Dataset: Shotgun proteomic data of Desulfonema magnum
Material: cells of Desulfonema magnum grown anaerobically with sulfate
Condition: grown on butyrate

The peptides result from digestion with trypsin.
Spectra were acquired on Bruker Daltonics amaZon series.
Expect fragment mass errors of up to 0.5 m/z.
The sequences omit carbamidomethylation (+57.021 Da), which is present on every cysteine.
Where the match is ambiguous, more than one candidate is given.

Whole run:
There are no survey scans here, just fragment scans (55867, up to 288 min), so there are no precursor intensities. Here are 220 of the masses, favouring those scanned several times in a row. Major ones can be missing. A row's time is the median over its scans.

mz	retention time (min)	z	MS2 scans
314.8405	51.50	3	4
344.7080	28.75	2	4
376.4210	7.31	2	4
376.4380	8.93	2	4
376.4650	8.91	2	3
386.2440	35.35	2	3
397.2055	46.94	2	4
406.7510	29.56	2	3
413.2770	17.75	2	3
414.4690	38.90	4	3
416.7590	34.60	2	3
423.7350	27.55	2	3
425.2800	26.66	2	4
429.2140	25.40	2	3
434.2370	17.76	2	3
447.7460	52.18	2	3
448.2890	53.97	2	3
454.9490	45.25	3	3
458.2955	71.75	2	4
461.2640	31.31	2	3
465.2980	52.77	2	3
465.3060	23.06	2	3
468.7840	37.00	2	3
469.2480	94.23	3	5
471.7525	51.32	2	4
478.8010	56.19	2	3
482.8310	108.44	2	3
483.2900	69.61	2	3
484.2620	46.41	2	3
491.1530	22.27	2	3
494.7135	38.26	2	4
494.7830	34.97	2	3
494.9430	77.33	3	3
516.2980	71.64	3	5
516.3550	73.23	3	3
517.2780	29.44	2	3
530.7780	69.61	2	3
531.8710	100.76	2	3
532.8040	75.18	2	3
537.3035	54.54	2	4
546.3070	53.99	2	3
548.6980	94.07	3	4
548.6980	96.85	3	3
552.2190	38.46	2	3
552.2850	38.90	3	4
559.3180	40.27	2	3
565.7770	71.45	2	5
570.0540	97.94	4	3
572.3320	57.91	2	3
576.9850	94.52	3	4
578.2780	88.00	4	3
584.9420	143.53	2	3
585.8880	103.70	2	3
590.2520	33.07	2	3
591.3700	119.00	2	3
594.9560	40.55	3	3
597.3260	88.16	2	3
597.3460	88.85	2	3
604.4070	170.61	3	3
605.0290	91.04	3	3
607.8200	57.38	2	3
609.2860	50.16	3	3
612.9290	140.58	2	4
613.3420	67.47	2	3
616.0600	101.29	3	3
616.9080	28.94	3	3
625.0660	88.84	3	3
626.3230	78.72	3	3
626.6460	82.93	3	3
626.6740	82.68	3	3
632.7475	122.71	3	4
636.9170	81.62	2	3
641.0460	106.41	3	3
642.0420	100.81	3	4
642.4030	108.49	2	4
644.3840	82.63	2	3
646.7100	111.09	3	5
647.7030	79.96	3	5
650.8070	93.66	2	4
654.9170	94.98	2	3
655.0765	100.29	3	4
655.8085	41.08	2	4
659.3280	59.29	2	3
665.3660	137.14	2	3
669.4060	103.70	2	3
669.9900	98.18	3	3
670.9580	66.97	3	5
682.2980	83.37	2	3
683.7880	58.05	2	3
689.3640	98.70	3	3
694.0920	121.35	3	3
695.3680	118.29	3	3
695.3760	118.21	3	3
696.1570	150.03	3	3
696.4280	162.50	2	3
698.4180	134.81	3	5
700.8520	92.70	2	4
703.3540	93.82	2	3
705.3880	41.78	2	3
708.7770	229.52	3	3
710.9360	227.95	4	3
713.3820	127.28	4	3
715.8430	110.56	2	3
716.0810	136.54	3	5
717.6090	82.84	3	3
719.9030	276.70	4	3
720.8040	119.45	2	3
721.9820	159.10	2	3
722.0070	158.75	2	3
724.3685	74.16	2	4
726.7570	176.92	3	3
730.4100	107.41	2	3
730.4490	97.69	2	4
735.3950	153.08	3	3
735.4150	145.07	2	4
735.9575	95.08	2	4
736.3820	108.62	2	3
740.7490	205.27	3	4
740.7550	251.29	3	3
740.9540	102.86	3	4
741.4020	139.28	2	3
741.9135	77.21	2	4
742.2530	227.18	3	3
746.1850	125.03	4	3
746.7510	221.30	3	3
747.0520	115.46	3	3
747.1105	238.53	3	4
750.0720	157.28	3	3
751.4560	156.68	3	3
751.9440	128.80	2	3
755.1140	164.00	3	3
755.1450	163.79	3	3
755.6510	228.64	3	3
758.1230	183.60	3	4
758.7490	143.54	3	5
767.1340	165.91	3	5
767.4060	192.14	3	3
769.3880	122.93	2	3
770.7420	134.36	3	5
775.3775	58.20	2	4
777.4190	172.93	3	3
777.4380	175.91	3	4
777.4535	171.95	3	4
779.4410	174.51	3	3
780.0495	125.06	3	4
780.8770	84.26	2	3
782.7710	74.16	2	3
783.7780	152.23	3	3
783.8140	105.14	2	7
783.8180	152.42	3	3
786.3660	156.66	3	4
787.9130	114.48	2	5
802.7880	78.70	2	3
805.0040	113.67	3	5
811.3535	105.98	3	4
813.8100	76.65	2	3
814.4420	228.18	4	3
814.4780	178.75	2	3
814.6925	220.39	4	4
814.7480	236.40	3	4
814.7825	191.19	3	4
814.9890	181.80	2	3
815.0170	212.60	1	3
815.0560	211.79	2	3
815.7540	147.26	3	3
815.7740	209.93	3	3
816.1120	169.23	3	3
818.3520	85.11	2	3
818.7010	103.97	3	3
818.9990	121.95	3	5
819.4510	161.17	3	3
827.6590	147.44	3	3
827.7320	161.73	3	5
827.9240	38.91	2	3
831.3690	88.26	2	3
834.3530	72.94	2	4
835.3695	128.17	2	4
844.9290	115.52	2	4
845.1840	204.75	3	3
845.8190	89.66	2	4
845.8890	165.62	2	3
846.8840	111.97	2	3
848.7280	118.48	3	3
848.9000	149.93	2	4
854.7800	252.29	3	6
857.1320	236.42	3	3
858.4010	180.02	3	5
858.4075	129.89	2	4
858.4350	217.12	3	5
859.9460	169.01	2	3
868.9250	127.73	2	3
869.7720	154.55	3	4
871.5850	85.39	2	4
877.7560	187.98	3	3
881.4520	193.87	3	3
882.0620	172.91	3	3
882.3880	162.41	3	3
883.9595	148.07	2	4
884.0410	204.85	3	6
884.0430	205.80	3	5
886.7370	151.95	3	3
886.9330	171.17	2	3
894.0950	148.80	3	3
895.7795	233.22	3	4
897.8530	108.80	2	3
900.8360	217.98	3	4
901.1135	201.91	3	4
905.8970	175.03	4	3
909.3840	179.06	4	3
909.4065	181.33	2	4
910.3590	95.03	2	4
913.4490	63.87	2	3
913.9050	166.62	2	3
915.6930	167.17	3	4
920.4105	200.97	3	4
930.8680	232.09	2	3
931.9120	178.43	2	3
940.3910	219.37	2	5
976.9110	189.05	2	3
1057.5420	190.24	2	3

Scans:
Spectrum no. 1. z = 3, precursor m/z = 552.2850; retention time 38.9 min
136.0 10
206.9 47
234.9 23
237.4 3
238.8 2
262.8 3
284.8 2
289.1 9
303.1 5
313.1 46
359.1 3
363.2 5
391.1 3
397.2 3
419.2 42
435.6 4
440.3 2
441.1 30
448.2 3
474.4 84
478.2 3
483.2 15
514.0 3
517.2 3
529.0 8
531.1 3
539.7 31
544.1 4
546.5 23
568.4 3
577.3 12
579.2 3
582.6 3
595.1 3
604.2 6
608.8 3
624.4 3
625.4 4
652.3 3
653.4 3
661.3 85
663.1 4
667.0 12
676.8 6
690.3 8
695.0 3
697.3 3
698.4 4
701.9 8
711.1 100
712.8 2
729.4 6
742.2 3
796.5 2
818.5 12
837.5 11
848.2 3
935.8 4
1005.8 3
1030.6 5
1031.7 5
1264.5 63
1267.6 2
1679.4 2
Top hit: AYVGGELKPN[Deamidated]GGAHAGR
How sure: high
Marked peaks: 136.0 = imm(Y) | 206.9 = a2 | 234.9 = b2 | 284.8 = y6++ | 289.1 = b6++ | 303.1 = y3 | 313.1 = y7++ | 363.2 = a4 | 391.1 = b4 | 419.2 = y9++ | 440.3 = y4 | 441.1 = y14+++ | 448.2 = b5 | 474.4 = y15+++ | 483.2 = y10++ | 539.7 = y11++ | 546.5 = parent-H2O+++ | 568.4 = y6 | 577.3 = b6 | 604.2 = y12++ | 625.4 = y7 | 652.3 = y14-H2O++ | 661.3 = y14++ | 676.8 = b14++ | 690.3 = b7 | 701.9 = y15-H2O++ | 711.1 = y15++ | 818.5 = b8 | 837.5 = y9 | 1030.6 = b10 | 1264.5 = y13

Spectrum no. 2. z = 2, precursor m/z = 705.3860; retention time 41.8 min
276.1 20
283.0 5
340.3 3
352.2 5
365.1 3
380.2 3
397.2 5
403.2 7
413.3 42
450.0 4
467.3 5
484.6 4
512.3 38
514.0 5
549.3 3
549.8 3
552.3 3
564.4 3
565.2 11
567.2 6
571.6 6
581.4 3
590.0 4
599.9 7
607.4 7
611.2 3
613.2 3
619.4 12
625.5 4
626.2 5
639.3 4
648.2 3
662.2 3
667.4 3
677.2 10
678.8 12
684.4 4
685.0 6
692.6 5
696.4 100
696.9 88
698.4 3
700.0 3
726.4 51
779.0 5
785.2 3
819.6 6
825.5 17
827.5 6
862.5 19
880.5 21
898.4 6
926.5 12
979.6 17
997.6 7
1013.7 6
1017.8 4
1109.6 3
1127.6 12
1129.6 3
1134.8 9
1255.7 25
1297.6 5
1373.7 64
Top hit: GPGANSTVTIVHTR
How sure: high
Marked peaks: 276.1 = y2 | 283.0 = b4 | 380.2 = b5-NH3 | 397.2 = b5 | 413.3 = y3 | 467.3 = b6-NH3 | 512.3 = y4 | 564.4 = y10++ | 567.2 = b7-H2O | 599.9 = y11++ | 607.4 = y5-H2O | 619.4 = y12-H2O++ | 625.5 = y5 | 667.4 = b8-NH3 | 677.2 = y13++ | 684.4 = b8 | 696.4 = parent-H2O++ | 726.4 = y6 | 825.5 = y7 | 880.5 = b10-H2O | 898.4 = b10 | 926.5 = y8 | 979.6 = b11-H2O | 997.6 = b11 | 1013.7 = y9 | 1109.6 = y10-H2O | 1127.6 = y10 | 1255.7 = y12

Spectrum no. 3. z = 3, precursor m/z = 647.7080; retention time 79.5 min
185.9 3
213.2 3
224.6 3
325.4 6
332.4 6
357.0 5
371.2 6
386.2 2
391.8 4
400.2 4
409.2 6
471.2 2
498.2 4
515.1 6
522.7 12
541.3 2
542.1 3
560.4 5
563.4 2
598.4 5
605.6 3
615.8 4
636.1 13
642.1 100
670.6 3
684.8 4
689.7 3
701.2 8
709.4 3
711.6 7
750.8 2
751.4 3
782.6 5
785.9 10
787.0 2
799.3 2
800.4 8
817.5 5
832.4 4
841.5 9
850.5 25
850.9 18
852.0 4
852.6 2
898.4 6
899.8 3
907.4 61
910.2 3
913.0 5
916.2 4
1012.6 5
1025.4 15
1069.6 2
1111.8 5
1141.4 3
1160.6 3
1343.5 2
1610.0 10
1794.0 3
Top hit: KIEAVGLADQVQEIDGKK
How sure: high
Marked peaks: 332.4 = y3 | 371.2 = b3 | 391.8 = b8++ | 522.7 = y9++ | 541.3 = b5 | 560.4 = y5 | 598.4 = b6 | 615.8 = y11++ | 642.1 = parent-H2O+++ | 701.2 = y13++ | 711.6 = b7 | 750.8 = y14++ | 782.6 = b8 | 785.9 = y15++ | 817.5 = y7 | 841.5 = y16-H2O++ | 850.5 = y16++ | 907.4 = y17++ | 1025.4 = b10 | 1610.0 = b15

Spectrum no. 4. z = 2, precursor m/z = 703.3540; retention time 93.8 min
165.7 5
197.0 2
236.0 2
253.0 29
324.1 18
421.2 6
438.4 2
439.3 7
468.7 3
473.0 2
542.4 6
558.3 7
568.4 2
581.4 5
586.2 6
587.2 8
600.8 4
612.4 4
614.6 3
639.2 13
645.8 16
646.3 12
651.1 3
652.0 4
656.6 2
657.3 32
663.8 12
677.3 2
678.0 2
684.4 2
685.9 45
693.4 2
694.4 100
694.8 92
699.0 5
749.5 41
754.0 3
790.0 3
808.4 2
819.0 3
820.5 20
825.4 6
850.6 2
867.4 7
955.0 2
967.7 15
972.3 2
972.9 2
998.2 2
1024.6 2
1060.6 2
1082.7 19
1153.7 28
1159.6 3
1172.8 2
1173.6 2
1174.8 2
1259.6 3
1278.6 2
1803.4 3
Top hit: DHADFAPAFSLSK
How sure: high
Marked peaks: 253.0 = b2 | 324.1 = b3 | 421.2 = b4-H2O | 439.3 = b4 | 558.3 = a5 | 568.4 = b5-H2O | 581.4 = y5 | 586.2 = b5 | 639.2 = b6-H2O | 645.8 = y12++ | 657.3 = b6 | 694.4 = parent-H2O++ | 749.5 = y7 | 820.5 = y8 | 825.4 = b8 | 967.7 = y9 | 972.3 = b9 | 1082.7 = y10 | 1153.7 = y11 | 1172.8 = b11 | 1259.6 = b12

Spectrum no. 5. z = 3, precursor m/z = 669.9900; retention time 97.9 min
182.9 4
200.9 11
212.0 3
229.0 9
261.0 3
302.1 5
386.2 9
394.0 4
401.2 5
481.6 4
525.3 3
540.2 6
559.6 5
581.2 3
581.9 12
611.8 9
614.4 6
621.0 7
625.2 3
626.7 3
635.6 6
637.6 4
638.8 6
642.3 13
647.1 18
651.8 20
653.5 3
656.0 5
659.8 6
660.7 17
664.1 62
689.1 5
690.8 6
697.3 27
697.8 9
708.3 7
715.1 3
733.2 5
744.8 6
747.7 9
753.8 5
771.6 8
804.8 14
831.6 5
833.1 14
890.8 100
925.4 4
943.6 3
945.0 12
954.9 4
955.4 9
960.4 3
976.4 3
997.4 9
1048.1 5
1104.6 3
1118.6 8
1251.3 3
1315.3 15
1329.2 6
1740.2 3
Top hit: VEDGNTVMDFEPEELKR
How sure: high
Marked peaks: 229.0 = b2 | 386.2 = y6++ | 401.2 = b4 | 581.9 = y9++ | 647.1 = y10++ | 664.1 = parent-H2O+++ | 697.3 = b7-H2O or y11++ | 747.7 = y12++ | 771.6 = y6 | 804.8 = y13++ | 833.1 = y14++ | 890.8 = y15++ | 955.4 = y16++

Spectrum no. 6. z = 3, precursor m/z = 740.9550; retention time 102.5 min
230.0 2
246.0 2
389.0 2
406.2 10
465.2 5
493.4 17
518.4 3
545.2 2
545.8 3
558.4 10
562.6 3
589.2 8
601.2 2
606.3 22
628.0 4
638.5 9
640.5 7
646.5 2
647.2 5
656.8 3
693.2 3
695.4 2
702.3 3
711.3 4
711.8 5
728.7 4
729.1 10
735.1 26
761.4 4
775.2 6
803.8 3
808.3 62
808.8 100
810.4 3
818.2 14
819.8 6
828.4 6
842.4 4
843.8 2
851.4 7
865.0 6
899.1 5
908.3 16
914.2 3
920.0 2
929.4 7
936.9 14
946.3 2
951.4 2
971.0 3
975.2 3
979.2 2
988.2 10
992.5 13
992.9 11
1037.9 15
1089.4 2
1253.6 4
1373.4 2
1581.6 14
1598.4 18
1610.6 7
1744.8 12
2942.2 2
Top hit: AYNQEPDQCWECFSCVK
How sure: high
Marked peaks: 246.0 = y2 | 406.2 = y3 | 493.4 = y4 | 558.4 = y8++ | 589.2 = b5-NH3 | 606.3 = b5 | 638.5 = y9++ | 640.5 = y5 | 647.2 = b10++ | 711.3 = b11++ | 735.1 = parent-H2O+++ | 808.8 = y12++ | 818.2 = b7 | 865.0 = b13++ | 908.3 = b14++ | 929.4 = y7 | 936.9 = y14++ | 946.3 = b8 | 988.2 = b15++ | 1037.9 = b16++ | 1089.4 = b9-NH3 | 1581.6 = b12 | 1744.8 = y13

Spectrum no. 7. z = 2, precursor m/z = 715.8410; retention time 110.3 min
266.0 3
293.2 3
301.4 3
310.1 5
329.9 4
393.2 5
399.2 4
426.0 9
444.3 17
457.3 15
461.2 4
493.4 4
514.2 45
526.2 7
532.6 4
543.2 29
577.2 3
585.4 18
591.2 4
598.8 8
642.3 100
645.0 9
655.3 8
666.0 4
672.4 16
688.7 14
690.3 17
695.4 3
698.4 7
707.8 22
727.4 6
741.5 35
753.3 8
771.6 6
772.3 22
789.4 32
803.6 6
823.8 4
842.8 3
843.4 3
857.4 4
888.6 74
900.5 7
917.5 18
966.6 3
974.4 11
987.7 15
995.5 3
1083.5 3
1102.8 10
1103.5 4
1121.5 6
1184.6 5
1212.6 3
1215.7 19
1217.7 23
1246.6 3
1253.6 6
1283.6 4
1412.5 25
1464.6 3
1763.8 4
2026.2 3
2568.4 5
Top hit: VNDDVFVGAGFYK
How sure: high
Marked peaks: 293.2 = y2-NH3 | 310.1 = y2 | 444.3 = b4 | 457.3 = y3 | 514.2 = y4 | 526.2 = b5-NH3 | 543.2 = b5 | 585.4 = y5 | 642.3 = y6 | 672.4 = b6-H2O | 690.3 = b6 | 707.8 = parent-NH3++ | 741.5 = y7 | 772.3 = b7-NH3 | 789.4 = b7 | 888.6 = y8 | 900.5 = b9-NH3 | 917.5 = b9 | 974.4 = b10 | 987.7 = y9 | 1102.8 = y10 | 1103.5 = b11-H2O | 1121.5 = b11 | 1217.7 = y11

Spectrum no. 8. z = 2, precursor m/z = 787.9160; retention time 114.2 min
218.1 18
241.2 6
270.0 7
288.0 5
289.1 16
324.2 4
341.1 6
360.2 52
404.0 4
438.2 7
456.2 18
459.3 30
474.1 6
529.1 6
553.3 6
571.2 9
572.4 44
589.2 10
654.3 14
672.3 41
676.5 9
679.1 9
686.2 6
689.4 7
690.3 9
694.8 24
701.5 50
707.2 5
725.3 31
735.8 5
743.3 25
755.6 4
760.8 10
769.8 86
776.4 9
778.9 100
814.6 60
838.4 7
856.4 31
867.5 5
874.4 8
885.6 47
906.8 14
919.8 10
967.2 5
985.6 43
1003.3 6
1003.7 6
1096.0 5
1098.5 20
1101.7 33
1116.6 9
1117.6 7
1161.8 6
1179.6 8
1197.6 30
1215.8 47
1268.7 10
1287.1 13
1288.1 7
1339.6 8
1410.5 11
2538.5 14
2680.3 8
Top hit: EGTADDTALELVAAAK
How sure: high
Marked peaks: 218.1 = y2 | 288.0 = b3 | 289.1 = y3 | 341.1 = b4-H2O | 360.2 = y4 | 456.2 = b5-H2O | 459.3 = y5 | 474.1 = b5 | 571.2 = b6-H2O | 572.4 = y6 | 589.2 = b6 | 672.3 = b7-H2O | 690.3 = b7 | 694.8 = y14++ | 701.5 = y7 | 743.3 = b8-H2O | 778.9 = parent-H2O++ | 814.6 = y8 | 856.4 = b9-H2O | 867.5 = y9-H2O | 874.4 = b9 | 885.6 = y9 | 1003.3 = b10 | 1098.5 = b11-H2O | 1101.7 = y11 | 1116.6 = b11 | 1117.6 = b11 iso1 | 1197.6 = b12-H2O | 1215.8 = b12 | 1268.7 = b13-H2O | 1339.6 = b14-H2O

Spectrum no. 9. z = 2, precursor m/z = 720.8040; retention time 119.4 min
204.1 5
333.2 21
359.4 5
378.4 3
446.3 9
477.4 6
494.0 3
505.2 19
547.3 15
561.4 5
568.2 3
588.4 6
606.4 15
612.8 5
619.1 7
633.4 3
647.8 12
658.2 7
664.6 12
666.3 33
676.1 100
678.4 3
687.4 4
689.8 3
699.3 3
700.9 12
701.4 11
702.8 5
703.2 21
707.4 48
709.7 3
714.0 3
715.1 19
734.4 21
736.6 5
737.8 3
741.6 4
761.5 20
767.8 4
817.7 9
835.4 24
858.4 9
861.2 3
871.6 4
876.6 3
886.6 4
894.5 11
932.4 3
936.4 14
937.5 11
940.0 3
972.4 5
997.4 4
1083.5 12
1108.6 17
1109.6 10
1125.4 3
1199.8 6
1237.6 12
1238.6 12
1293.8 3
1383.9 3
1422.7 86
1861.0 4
Top hit: EIDFTQCTLEGGA
How sure: high
Marked peaks: 204.1 = y3 | 333.2 = y4 | 446.3 = y5 | 477.4 = a4 | 505.2 = b4 | 547.3 = y6 | 588.4 = b5-H2O | 606.4 = b5 | 707.4 = y7 | 734.4 = b6 | 835.4 = y8 | 894.5 = b7 | 936.4 = y9 | 937.5 = y9 iso1 | 1083.5 = y10 | 1108.6 = b9 | 1109.6 = b9 iso1 | 1237.6 = b10

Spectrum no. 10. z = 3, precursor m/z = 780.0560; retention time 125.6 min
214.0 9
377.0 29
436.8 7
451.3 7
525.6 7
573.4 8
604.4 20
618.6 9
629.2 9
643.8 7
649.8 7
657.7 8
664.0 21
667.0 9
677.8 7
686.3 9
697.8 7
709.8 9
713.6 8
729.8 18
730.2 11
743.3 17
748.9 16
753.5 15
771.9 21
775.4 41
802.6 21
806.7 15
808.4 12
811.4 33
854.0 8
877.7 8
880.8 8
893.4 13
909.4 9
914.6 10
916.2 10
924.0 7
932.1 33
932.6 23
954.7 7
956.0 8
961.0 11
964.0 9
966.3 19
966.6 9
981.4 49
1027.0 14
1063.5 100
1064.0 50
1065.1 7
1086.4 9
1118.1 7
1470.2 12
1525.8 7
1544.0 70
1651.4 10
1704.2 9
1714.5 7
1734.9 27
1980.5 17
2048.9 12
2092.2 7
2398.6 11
Top hit: NVYVQIYSGLLETSTSEHAAR
How sure: fairly high
Marked peaks: 214.0 = b2 | 377.0 = b3 | 604.4 = b5 | 657.7 = y12++ | 686.3 = y13++ | 729.8 = y14++ | 753.5 = y7-H2O | 775.4 = b14-H2O++ | 802.6 = y15-H2O++ | 811.4 = y15++ | 880.8 = b7 | 932.1 = y17++ | 981.4 = y18++ | 1063.5 = y19++ | 1734.9 = y16

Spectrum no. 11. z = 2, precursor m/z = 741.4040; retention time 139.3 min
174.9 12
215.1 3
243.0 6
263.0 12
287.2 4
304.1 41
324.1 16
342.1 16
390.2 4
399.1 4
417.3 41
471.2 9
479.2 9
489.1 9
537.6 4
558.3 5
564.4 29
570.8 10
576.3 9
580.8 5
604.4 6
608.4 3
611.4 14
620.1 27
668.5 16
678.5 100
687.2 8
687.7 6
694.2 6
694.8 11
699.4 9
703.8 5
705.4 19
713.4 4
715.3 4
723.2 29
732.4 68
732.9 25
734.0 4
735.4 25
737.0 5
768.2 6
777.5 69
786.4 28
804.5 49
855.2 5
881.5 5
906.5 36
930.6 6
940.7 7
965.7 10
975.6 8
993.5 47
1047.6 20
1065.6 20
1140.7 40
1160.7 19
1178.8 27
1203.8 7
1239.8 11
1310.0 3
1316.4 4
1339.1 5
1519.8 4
Top hit: EIVFSEVNFLER
How sure: high
Marked peaks: 215.1 = a2 | 287.2 = y2-NH3 | 304.1 = y2 | 324.1 = b3-H2O | 342.1 = b3 | 417.3 = y3 | 558.3 = b5-H2O | 564.4 = y4 | 570.8 = y9++ | 576.3 = b5 | 611.4 = y10-H2O++ | 678.5 = y5 | 705.4 = b6 | 732.4 = parent-H2O++ | 777.5 = y6 | 786.4 = b7-H2O | 804.5 = b7 | 906.5 = y7 | 975.6 = y8-H2O | 993.5 = y8 | 1047.6 = b9-H2O | 1065.6 = b9 | 1140.7 = y9 | 1160.7 = b10-H2O | 1178.8 = b10 | 1239.8 = y10

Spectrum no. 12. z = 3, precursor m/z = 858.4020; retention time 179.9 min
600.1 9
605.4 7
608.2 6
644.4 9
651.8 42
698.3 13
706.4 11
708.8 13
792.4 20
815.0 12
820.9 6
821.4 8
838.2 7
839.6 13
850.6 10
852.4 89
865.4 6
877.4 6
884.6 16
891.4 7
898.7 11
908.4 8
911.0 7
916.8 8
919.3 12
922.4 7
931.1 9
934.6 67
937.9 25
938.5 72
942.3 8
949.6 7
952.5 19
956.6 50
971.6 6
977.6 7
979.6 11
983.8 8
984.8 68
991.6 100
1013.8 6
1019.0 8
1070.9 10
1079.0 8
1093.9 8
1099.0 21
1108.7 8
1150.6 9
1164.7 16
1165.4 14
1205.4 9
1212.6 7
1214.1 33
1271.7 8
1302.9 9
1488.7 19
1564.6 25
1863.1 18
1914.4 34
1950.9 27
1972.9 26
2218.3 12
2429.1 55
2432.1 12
Top hit: DPNICVGTVEGEPTLGDITDMLVK
How sure: fairly high
Marked peaks: 600.1 = b5 | 605.4 = y5 | 651.8 = y12++ | 706.4 = y6 | 792.4 = b15++ | 839.6 = b8-H2O | 852.4 = parent-H2O+++ | 934.6 = y8 | 937.9 = y18++ | 956.6 = b9 | 984.8 = b19++ | 991.6 = y9 | 1099.0 = b21-H2O++ | 1164.7 = b22++ | 1214.1 = b23++ | 1271.7 = b12 | 1302.9 = y12 | 1488.7 = y14

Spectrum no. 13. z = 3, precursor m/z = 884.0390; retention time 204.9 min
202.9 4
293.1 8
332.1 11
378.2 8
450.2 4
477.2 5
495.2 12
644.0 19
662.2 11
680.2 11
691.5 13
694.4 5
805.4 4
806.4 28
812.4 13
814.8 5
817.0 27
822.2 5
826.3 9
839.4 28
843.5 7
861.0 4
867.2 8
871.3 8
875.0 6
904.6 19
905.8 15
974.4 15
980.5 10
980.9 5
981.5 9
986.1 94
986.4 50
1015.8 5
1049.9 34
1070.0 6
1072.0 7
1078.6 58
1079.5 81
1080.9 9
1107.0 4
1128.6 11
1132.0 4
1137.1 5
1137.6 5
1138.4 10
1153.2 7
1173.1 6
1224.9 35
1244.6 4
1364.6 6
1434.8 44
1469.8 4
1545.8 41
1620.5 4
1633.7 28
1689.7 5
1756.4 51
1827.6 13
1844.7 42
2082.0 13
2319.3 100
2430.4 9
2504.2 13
Top hit: SDEYGQYMELFNHMVDSILACK
How sure: high
Marked peaks: 202.9 = b2 | 332.1 = b3 | 378.2 = y3 | 477.2 = b4-H2O | 495.2 = b4 | 662.2 = b6-H2O | 680.2 = b6 | 691.5 = y6 | 806.4 = y7 | 817.0 = y20+++ | 826.3 = b7-NH3 | 839.4 = y14++ | 843.5 = b7 | 904.6 = y15++ | 905.8 = y8 | 974.4 = b8 | 980.5 = b16++ | 986.1 = y16++ | 1049.9 = y17++ | 1078.6 = y18++ | 1080.9 = b18++ | 1137.1 = b19++ | 1224.9 = y20++ | 1434.8 = y12 | 1844.7 = b15 | 2082.0 = y17-NH3 | 2319.3 = y19 | 2504.2 = b21

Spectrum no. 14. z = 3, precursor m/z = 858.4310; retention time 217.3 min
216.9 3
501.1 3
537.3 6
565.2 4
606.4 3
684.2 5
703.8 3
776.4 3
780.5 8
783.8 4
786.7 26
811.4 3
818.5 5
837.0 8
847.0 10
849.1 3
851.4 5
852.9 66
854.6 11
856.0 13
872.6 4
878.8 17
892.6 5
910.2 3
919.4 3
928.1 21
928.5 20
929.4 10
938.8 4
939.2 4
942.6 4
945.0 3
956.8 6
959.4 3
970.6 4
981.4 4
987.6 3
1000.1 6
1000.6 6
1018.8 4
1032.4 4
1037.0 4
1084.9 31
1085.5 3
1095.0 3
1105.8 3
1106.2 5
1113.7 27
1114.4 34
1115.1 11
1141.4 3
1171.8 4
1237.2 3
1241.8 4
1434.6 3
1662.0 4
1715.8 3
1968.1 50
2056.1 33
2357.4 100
Top hit: TDMGNSLVWAFVLDQIMDKFDK
How sure: fairly high
Marked peaks: 501.1 = b5-H2O | 537.3 = y4 | 606.4 = b6 | 776.4 = y13-H2O++ | 786.7 = y20+++ | 818.5 = b8 | 878.8 = y14++ | 928.1 = y15++ | 1084.9 = y18++ | 1113.7 = y19++ | 1434.6 = b13 | 1968.1 = y16 | 2357.4 = y20

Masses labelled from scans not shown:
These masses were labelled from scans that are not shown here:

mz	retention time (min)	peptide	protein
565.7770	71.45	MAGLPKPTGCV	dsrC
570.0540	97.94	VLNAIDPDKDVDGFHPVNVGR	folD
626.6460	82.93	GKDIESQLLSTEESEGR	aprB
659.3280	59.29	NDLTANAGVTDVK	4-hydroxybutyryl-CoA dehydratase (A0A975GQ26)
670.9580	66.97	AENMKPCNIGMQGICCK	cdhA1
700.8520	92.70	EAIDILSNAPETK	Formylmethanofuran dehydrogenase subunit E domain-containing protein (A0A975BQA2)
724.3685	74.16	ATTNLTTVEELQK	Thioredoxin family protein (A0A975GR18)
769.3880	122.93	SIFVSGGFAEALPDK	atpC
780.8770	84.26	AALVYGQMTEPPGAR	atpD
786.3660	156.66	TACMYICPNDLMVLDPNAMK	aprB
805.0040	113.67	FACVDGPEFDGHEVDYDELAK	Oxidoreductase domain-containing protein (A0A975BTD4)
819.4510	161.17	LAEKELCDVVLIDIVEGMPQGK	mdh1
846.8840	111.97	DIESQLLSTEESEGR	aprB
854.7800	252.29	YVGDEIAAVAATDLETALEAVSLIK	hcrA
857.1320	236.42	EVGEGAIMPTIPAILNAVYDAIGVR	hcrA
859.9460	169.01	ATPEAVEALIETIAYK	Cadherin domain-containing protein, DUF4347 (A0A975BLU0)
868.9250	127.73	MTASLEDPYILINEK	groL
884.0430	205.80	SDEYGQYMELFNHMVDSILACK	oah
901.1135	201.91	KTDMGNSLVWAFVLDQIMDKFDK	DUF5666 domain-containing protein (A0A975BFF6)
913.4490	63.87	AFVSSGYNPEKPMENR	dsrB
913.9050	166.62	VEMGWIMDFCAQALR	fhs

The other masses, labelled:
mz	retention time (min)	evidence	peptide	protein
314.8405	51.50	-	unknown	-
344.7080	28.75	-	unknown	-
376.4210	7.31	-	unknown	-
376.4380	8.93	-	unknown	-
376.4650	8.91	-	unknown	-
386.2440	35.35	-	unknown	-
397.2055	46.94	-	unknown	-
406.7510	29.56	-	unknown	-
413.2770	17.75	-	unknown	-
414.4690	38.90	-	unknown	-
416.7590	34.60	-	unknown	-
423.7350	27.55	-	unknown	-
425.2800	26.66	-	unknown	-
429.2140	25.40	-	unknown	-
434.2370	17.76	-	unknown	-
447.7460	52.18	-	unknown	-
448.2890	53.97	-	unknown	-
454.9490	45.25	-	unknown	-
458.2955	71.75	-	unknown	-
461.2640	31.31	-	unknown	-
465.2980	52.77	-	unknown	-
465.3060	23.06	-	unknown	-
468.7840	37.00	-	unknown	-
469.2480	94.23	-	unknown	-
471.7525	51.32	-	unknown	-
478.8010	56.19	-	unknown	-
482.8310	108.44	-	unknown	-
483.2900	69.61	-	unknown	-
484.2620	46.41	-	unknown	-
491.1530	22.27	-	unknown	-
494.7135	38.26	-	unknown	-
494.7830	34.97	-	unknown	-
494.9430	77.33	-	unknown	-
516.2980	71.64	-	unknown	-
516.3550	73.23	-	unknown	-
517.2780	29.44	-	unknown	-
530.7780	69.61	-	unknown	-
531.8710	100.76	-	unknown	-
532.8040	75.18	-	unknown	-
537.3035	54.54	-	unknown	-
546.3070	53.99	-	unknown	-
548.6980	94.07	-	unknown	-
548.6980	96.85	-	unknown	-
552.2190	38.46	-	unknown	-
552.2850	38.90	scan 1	AYVGGELKPN[Deamidated]GGAHAGR	dsrA
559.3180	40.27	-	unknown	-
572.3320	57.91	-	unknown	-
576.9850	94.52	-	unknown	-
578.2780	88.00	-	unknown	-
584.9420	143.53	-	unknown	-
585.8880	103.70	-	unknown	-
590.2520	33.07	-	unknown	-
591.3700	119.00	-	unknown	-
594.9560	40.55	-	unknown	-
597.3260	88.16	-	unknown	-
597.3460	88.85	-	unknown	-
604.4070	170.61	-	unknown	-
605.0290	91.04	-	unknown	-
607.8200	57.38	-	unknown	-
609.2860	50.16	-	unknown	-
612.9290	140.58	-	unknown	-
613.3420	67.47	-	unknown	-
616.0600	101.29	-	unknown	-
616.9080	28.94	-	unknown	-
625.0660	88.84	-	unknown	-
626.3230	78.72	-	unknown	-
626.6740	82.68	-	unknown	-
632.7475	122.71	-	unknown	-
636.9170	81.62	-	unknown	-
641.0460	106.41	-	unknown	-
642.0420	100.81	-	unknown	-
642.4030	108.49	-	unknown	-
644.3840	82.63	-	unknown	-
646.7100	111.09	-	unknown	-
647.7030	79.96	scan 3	KIEAVGLADQVQEIDGKK	Uncharacterized protein (A0A975BS28)
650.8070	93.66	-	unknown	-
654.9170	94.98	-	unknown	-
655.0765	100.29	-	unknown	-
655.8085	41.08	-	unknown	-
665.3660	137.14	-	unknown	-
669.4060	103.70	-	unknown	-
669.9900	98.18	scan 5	VEDGNTVMDFEPEELKR	fusA2
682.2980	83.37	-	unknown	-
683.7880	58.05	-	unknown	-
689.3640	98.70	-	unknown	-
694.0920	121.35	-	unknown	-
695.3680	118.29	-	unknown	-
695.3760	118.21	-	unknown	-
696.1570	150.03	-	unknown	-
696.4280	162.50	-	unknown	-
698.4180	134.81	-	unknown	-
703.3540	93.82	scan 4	DHADFAPAFSLSK	aprA
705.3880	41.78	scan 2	GPGANSTVTIVHTR	folD
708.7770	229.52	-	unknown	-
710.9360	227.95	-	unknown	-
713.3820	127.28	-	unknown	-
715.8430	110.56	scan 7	VNDDVFVGAGFYK	Double cache domain-containing protein (A0A975BX67)
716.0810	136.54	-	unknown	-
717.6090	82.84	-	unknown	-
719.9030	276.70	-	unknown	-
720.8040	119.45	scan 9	EIDFTQCTLEGGA	Phosphohydrolase (A0A975BWB5)
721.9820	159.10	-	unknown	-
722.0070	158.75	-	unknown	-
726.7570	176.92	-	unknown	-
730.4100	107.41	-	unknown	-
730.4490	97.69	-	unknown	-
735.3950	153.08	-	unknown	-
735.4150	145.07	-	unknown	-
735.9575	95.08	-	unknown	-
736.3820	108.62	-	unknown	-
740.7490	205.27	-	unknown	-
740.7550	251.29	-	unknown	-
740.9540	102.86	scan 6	AYNQEPDQCWECFSCVK	aprB
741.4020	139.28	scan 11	EIVFSEVNFLER	Glutamate synthase (NADPH), homotetrameric (A0A975BU42)
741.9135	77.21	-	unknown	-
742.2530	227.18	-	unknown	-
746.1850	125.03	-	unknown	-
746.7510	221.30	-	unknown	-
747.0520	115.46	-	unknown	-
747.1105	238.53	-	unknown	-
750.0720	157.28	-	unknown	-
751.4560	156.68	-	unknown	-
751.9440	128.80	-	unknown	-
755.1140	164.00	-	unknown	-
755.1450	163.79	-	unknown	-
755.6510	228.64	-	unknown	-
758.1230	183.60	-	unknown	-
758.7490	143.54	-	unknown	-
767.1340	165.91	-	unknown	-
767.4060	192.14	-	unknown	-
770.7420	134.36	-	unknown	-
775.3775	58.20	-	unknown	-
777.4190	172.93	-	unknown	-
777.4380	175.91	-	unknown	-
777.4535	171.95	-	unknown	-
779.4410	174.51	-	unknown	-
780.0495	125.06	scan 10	NVYVQIYSGLLETSTSEHAAR	atpG
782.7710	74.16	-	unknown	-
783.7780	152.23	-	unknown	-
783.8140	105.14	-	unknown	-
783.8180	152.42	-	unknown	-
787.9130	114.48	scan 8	EGTADDTALELVAAAK	Electron transfer flavoprotein (A0A975BGC6)
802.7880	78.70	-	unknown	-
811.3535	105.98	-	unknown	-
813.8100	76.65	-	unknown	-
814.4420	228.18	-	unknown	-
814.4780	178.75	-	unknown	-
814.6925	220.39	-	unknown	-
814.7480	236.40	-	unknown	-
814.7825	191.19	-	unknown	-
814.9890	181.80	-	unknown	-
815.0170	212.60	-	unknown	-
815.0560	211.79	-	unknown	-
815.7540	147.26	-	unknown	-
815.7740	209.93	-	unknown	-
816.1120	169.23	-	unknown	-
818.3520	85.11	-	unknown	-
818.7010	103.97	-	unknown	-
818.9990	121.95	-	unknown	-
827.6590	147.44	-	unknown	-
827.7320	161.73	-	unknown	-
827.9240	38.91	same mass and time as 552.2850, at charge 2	AYVGGELKPN[Deamidated]GGAHAGR	dsrA
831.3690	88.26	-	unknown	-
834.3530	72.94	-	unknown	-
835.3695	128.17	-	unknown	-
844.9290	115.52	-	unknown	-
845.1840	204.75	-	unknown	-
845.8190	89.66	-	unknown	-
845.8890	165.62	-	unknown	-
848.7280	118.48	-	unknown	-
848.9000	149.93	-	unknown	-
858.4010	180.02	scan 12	DPNICVGTVEGEPTLGDITDMLVK	Anaerobic cobalt chelatase (A0A975BN45)
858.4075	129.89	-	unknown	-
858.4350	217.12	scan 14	TDMGNSLVWAFVLDQIMDKFDK	DUF5666 domain-containing protein (A0A975BFF6)
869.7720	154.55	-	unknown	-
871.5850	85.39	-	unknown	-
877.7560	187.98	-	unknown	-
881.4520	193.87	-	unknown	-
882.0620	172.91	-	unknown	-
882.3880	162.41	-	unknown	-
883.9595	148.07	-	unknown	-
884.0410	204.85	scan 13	SDEYGQYMELFNHMVDSILACK	oah
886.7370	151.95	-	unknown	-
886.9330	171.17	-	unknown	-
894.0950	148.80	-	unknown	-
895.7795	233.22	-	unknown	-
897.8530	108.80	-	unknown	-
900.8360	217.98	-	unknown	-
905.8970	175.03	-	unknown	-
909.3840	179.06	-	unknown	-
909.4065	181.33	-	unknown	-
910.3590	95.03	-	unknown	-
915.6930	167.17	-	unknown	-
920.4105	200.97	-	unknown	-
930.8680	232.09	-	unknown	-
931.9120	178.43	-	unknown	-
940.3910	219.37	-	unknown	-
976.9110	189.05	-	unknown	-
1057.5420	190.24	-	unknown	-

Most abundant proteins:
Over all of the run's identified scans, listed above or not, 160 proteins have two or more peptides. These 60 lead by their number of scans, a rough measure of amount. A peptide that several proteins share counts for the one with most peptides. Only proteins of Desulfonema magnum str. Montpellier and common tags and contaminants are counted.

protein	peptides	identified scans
Adenylylsulfate reductase, subunit alpha (aprA, A0A975BU68)	23	99
Adenylate kinase (adk, A0A975BKU8)	10	87
ATP synthase subunit alpha (atpA, A0A975BXY0)	17	44
Bifunctional protein FolD (folD, A0A975GM66)	12	42
Adenylylsulfate reductase, subunit beta (aprB, A0A975BTT8)	11	42
Sulfite reductase, dissimilatory-type, subunit alpha (dsrA, A0A975GRQ8)	17	39
Formate-tetrahydrofolate ligase (fhs, A0A975BTN9)	16	38
ATP synthase subunit beta (atpD, A0A975BXK7)	15	38
sulfate adenylyltransferase (sat, A0A975BU56)	15	37
Chaperonin GroEL (groL, A0A975BVW0)	15	35
Acyl-CoA dehydrogenase (acdA2, A0A975BLY8)	14	29
Sulfite reductase, dissimilatory-type, subunit beta (dsrB, A0A975GSN7)	11	27
6-oxocyclohex-1-ene-1-carbonyl-CoA hydratase (oah, A0A975BRH0)	9	26
Quinone interacting membrane bound oxidoreductase, subunit B (qmoB, A0A975BTP3)	16	25
Elongation factor Tu (tuf, A0A975BGK9)	8	25
4-hydroxybenzoyl-CoA reductase, alpha subunit (hcrA, A0A975BW57)	11	20
Double cache domain-containing protein (dnm_090360, A0A975BX67)	3	18
Cadherin domain-containing protein, DUF4347 (dnm_038860, A0A975BLU0)	11	17
Acetyl-CoA acetyltransferase (thlA2, A0A975BKY1)	7	16
Carbon monoxide dehydrogenase (cdhA1, A0A975BHE3)	10	15
Formylmethanofuran dehydrogenase subunit E domain-containing protein (dnm_057640, A0A975BQA2)	8	15
Oxidoreductase domain-containing protein (dnm_073740, A0A975BTD4)	8	15
Pyruvate carboxylase subunit B, PycB-like (dnm_059070, A0A975GQF6)	10	14
DUF5666 domain-containing protein (dnm_004990, A0A975BFF6)	9	14
Propionyl-CoA carboxylase beta chain (pccB, A0A975BR10)	10	13
Propionate-CoA ligase (prpE2, A0A975BU89)	9	13
Glutamate synthase (NADPH), homotetrameric (dnm_073720, A0A975BU42)	8	13
Electron transfer flavoprotein (dnm_006980, A0A975BGC6)	5	13
Fumarate hydratase class I (fumA, A0A975BU05)	8	12
propanoyl-CoA C-acyltransferase (dnm_055560, A0A975BR19)	10	11
Glutaconyl-CoA decarboxylase, subunit alpha (gcdA, A0A975BV09)	8	11
4Fe-4S dicluster domain-containing protein (dnm_036620, A0A975GP77)	9	10
CO-methylating acetyl-CoA synthase (cdhC, A0A975BGZ4)	8	10
enoyl-CoA hydratase (dnm_055620, A0A975BPW0)	6	10
Phasin domain-containing protein (dnm_047690, A0A975GPD3)	6	10
Quinone interacting membrane bound oxidoreductase, subunit A (qmoA, A0A975BUM0)	7	9
Beta-ketoacyl-ACP reductase (dnm_055550, A0A975BQT5)	6	9
Rubrerythrin (rbr2, A0A975BWH1)	5	9
Pterin-binding domain-containing protein (dnm_013350, A0A975BHW6)	4	9
Electron transfer flavoprotein subunit beta (dnm_006990, A0A975BGM3)	4	9
Uncharacterized protein (dnm_066050, A0A975BS28)	4	9
Bacterial repeat domain-containing protein (dnm_093440, A0A975BXQ6)	6	8
Acetate--CoA ligase (acsA1, A0A975BJM0)	6	8
AMP-binding enzyme (dnm_063620, A0A975BRD5)	6	8
FMN-binding protein (dnm_057680, A0A975GQ59)	5	8
Desulfoferrodoxin (dfx, A0A975BW55)	4	8
Fused isobutyryl-CoA mutase (icmF, A0A975BXT4)	6	7
Acetyl-CoA decarbonylase/synthase complex, subunit delta (cdhD, A0A975BGJ1)	6	7
Catalase (katA, A0A975BKI2)	5	7
alcohol dehydrogenase (had, A0A975GQ62)	5	7
Enolase (eno, A0A975GL54)	4	7
ATP synthase gamma chain (atpG, A0A975BWY2)	4	7
Pyridoxal 5'-phosphate synthase subunit PdxS (pdxS, A0A975GRR1)	4	7
Dehydratase domain-containing protein, MaoC-like (dnm_047770, A0A975BNJ6)	3	7
Phosphohydrolase (dnm_085580, A0A975BWB5)	3	7
4Fe-4S dicluster domain-containing protein (dnm_090980, A0A975BWC6)	6	6
D-3-phosphoglycerate dehydrogenase (serA2, A0A975GS90)	5	6
Trigger factor (tig, A0A975BN53)	5	6
Phosphoserine aminotransferase (serC, A0A975BW58)	5	6
Large ribosomal subunit protein bL12 (rplL, A0A975GL12)	5	6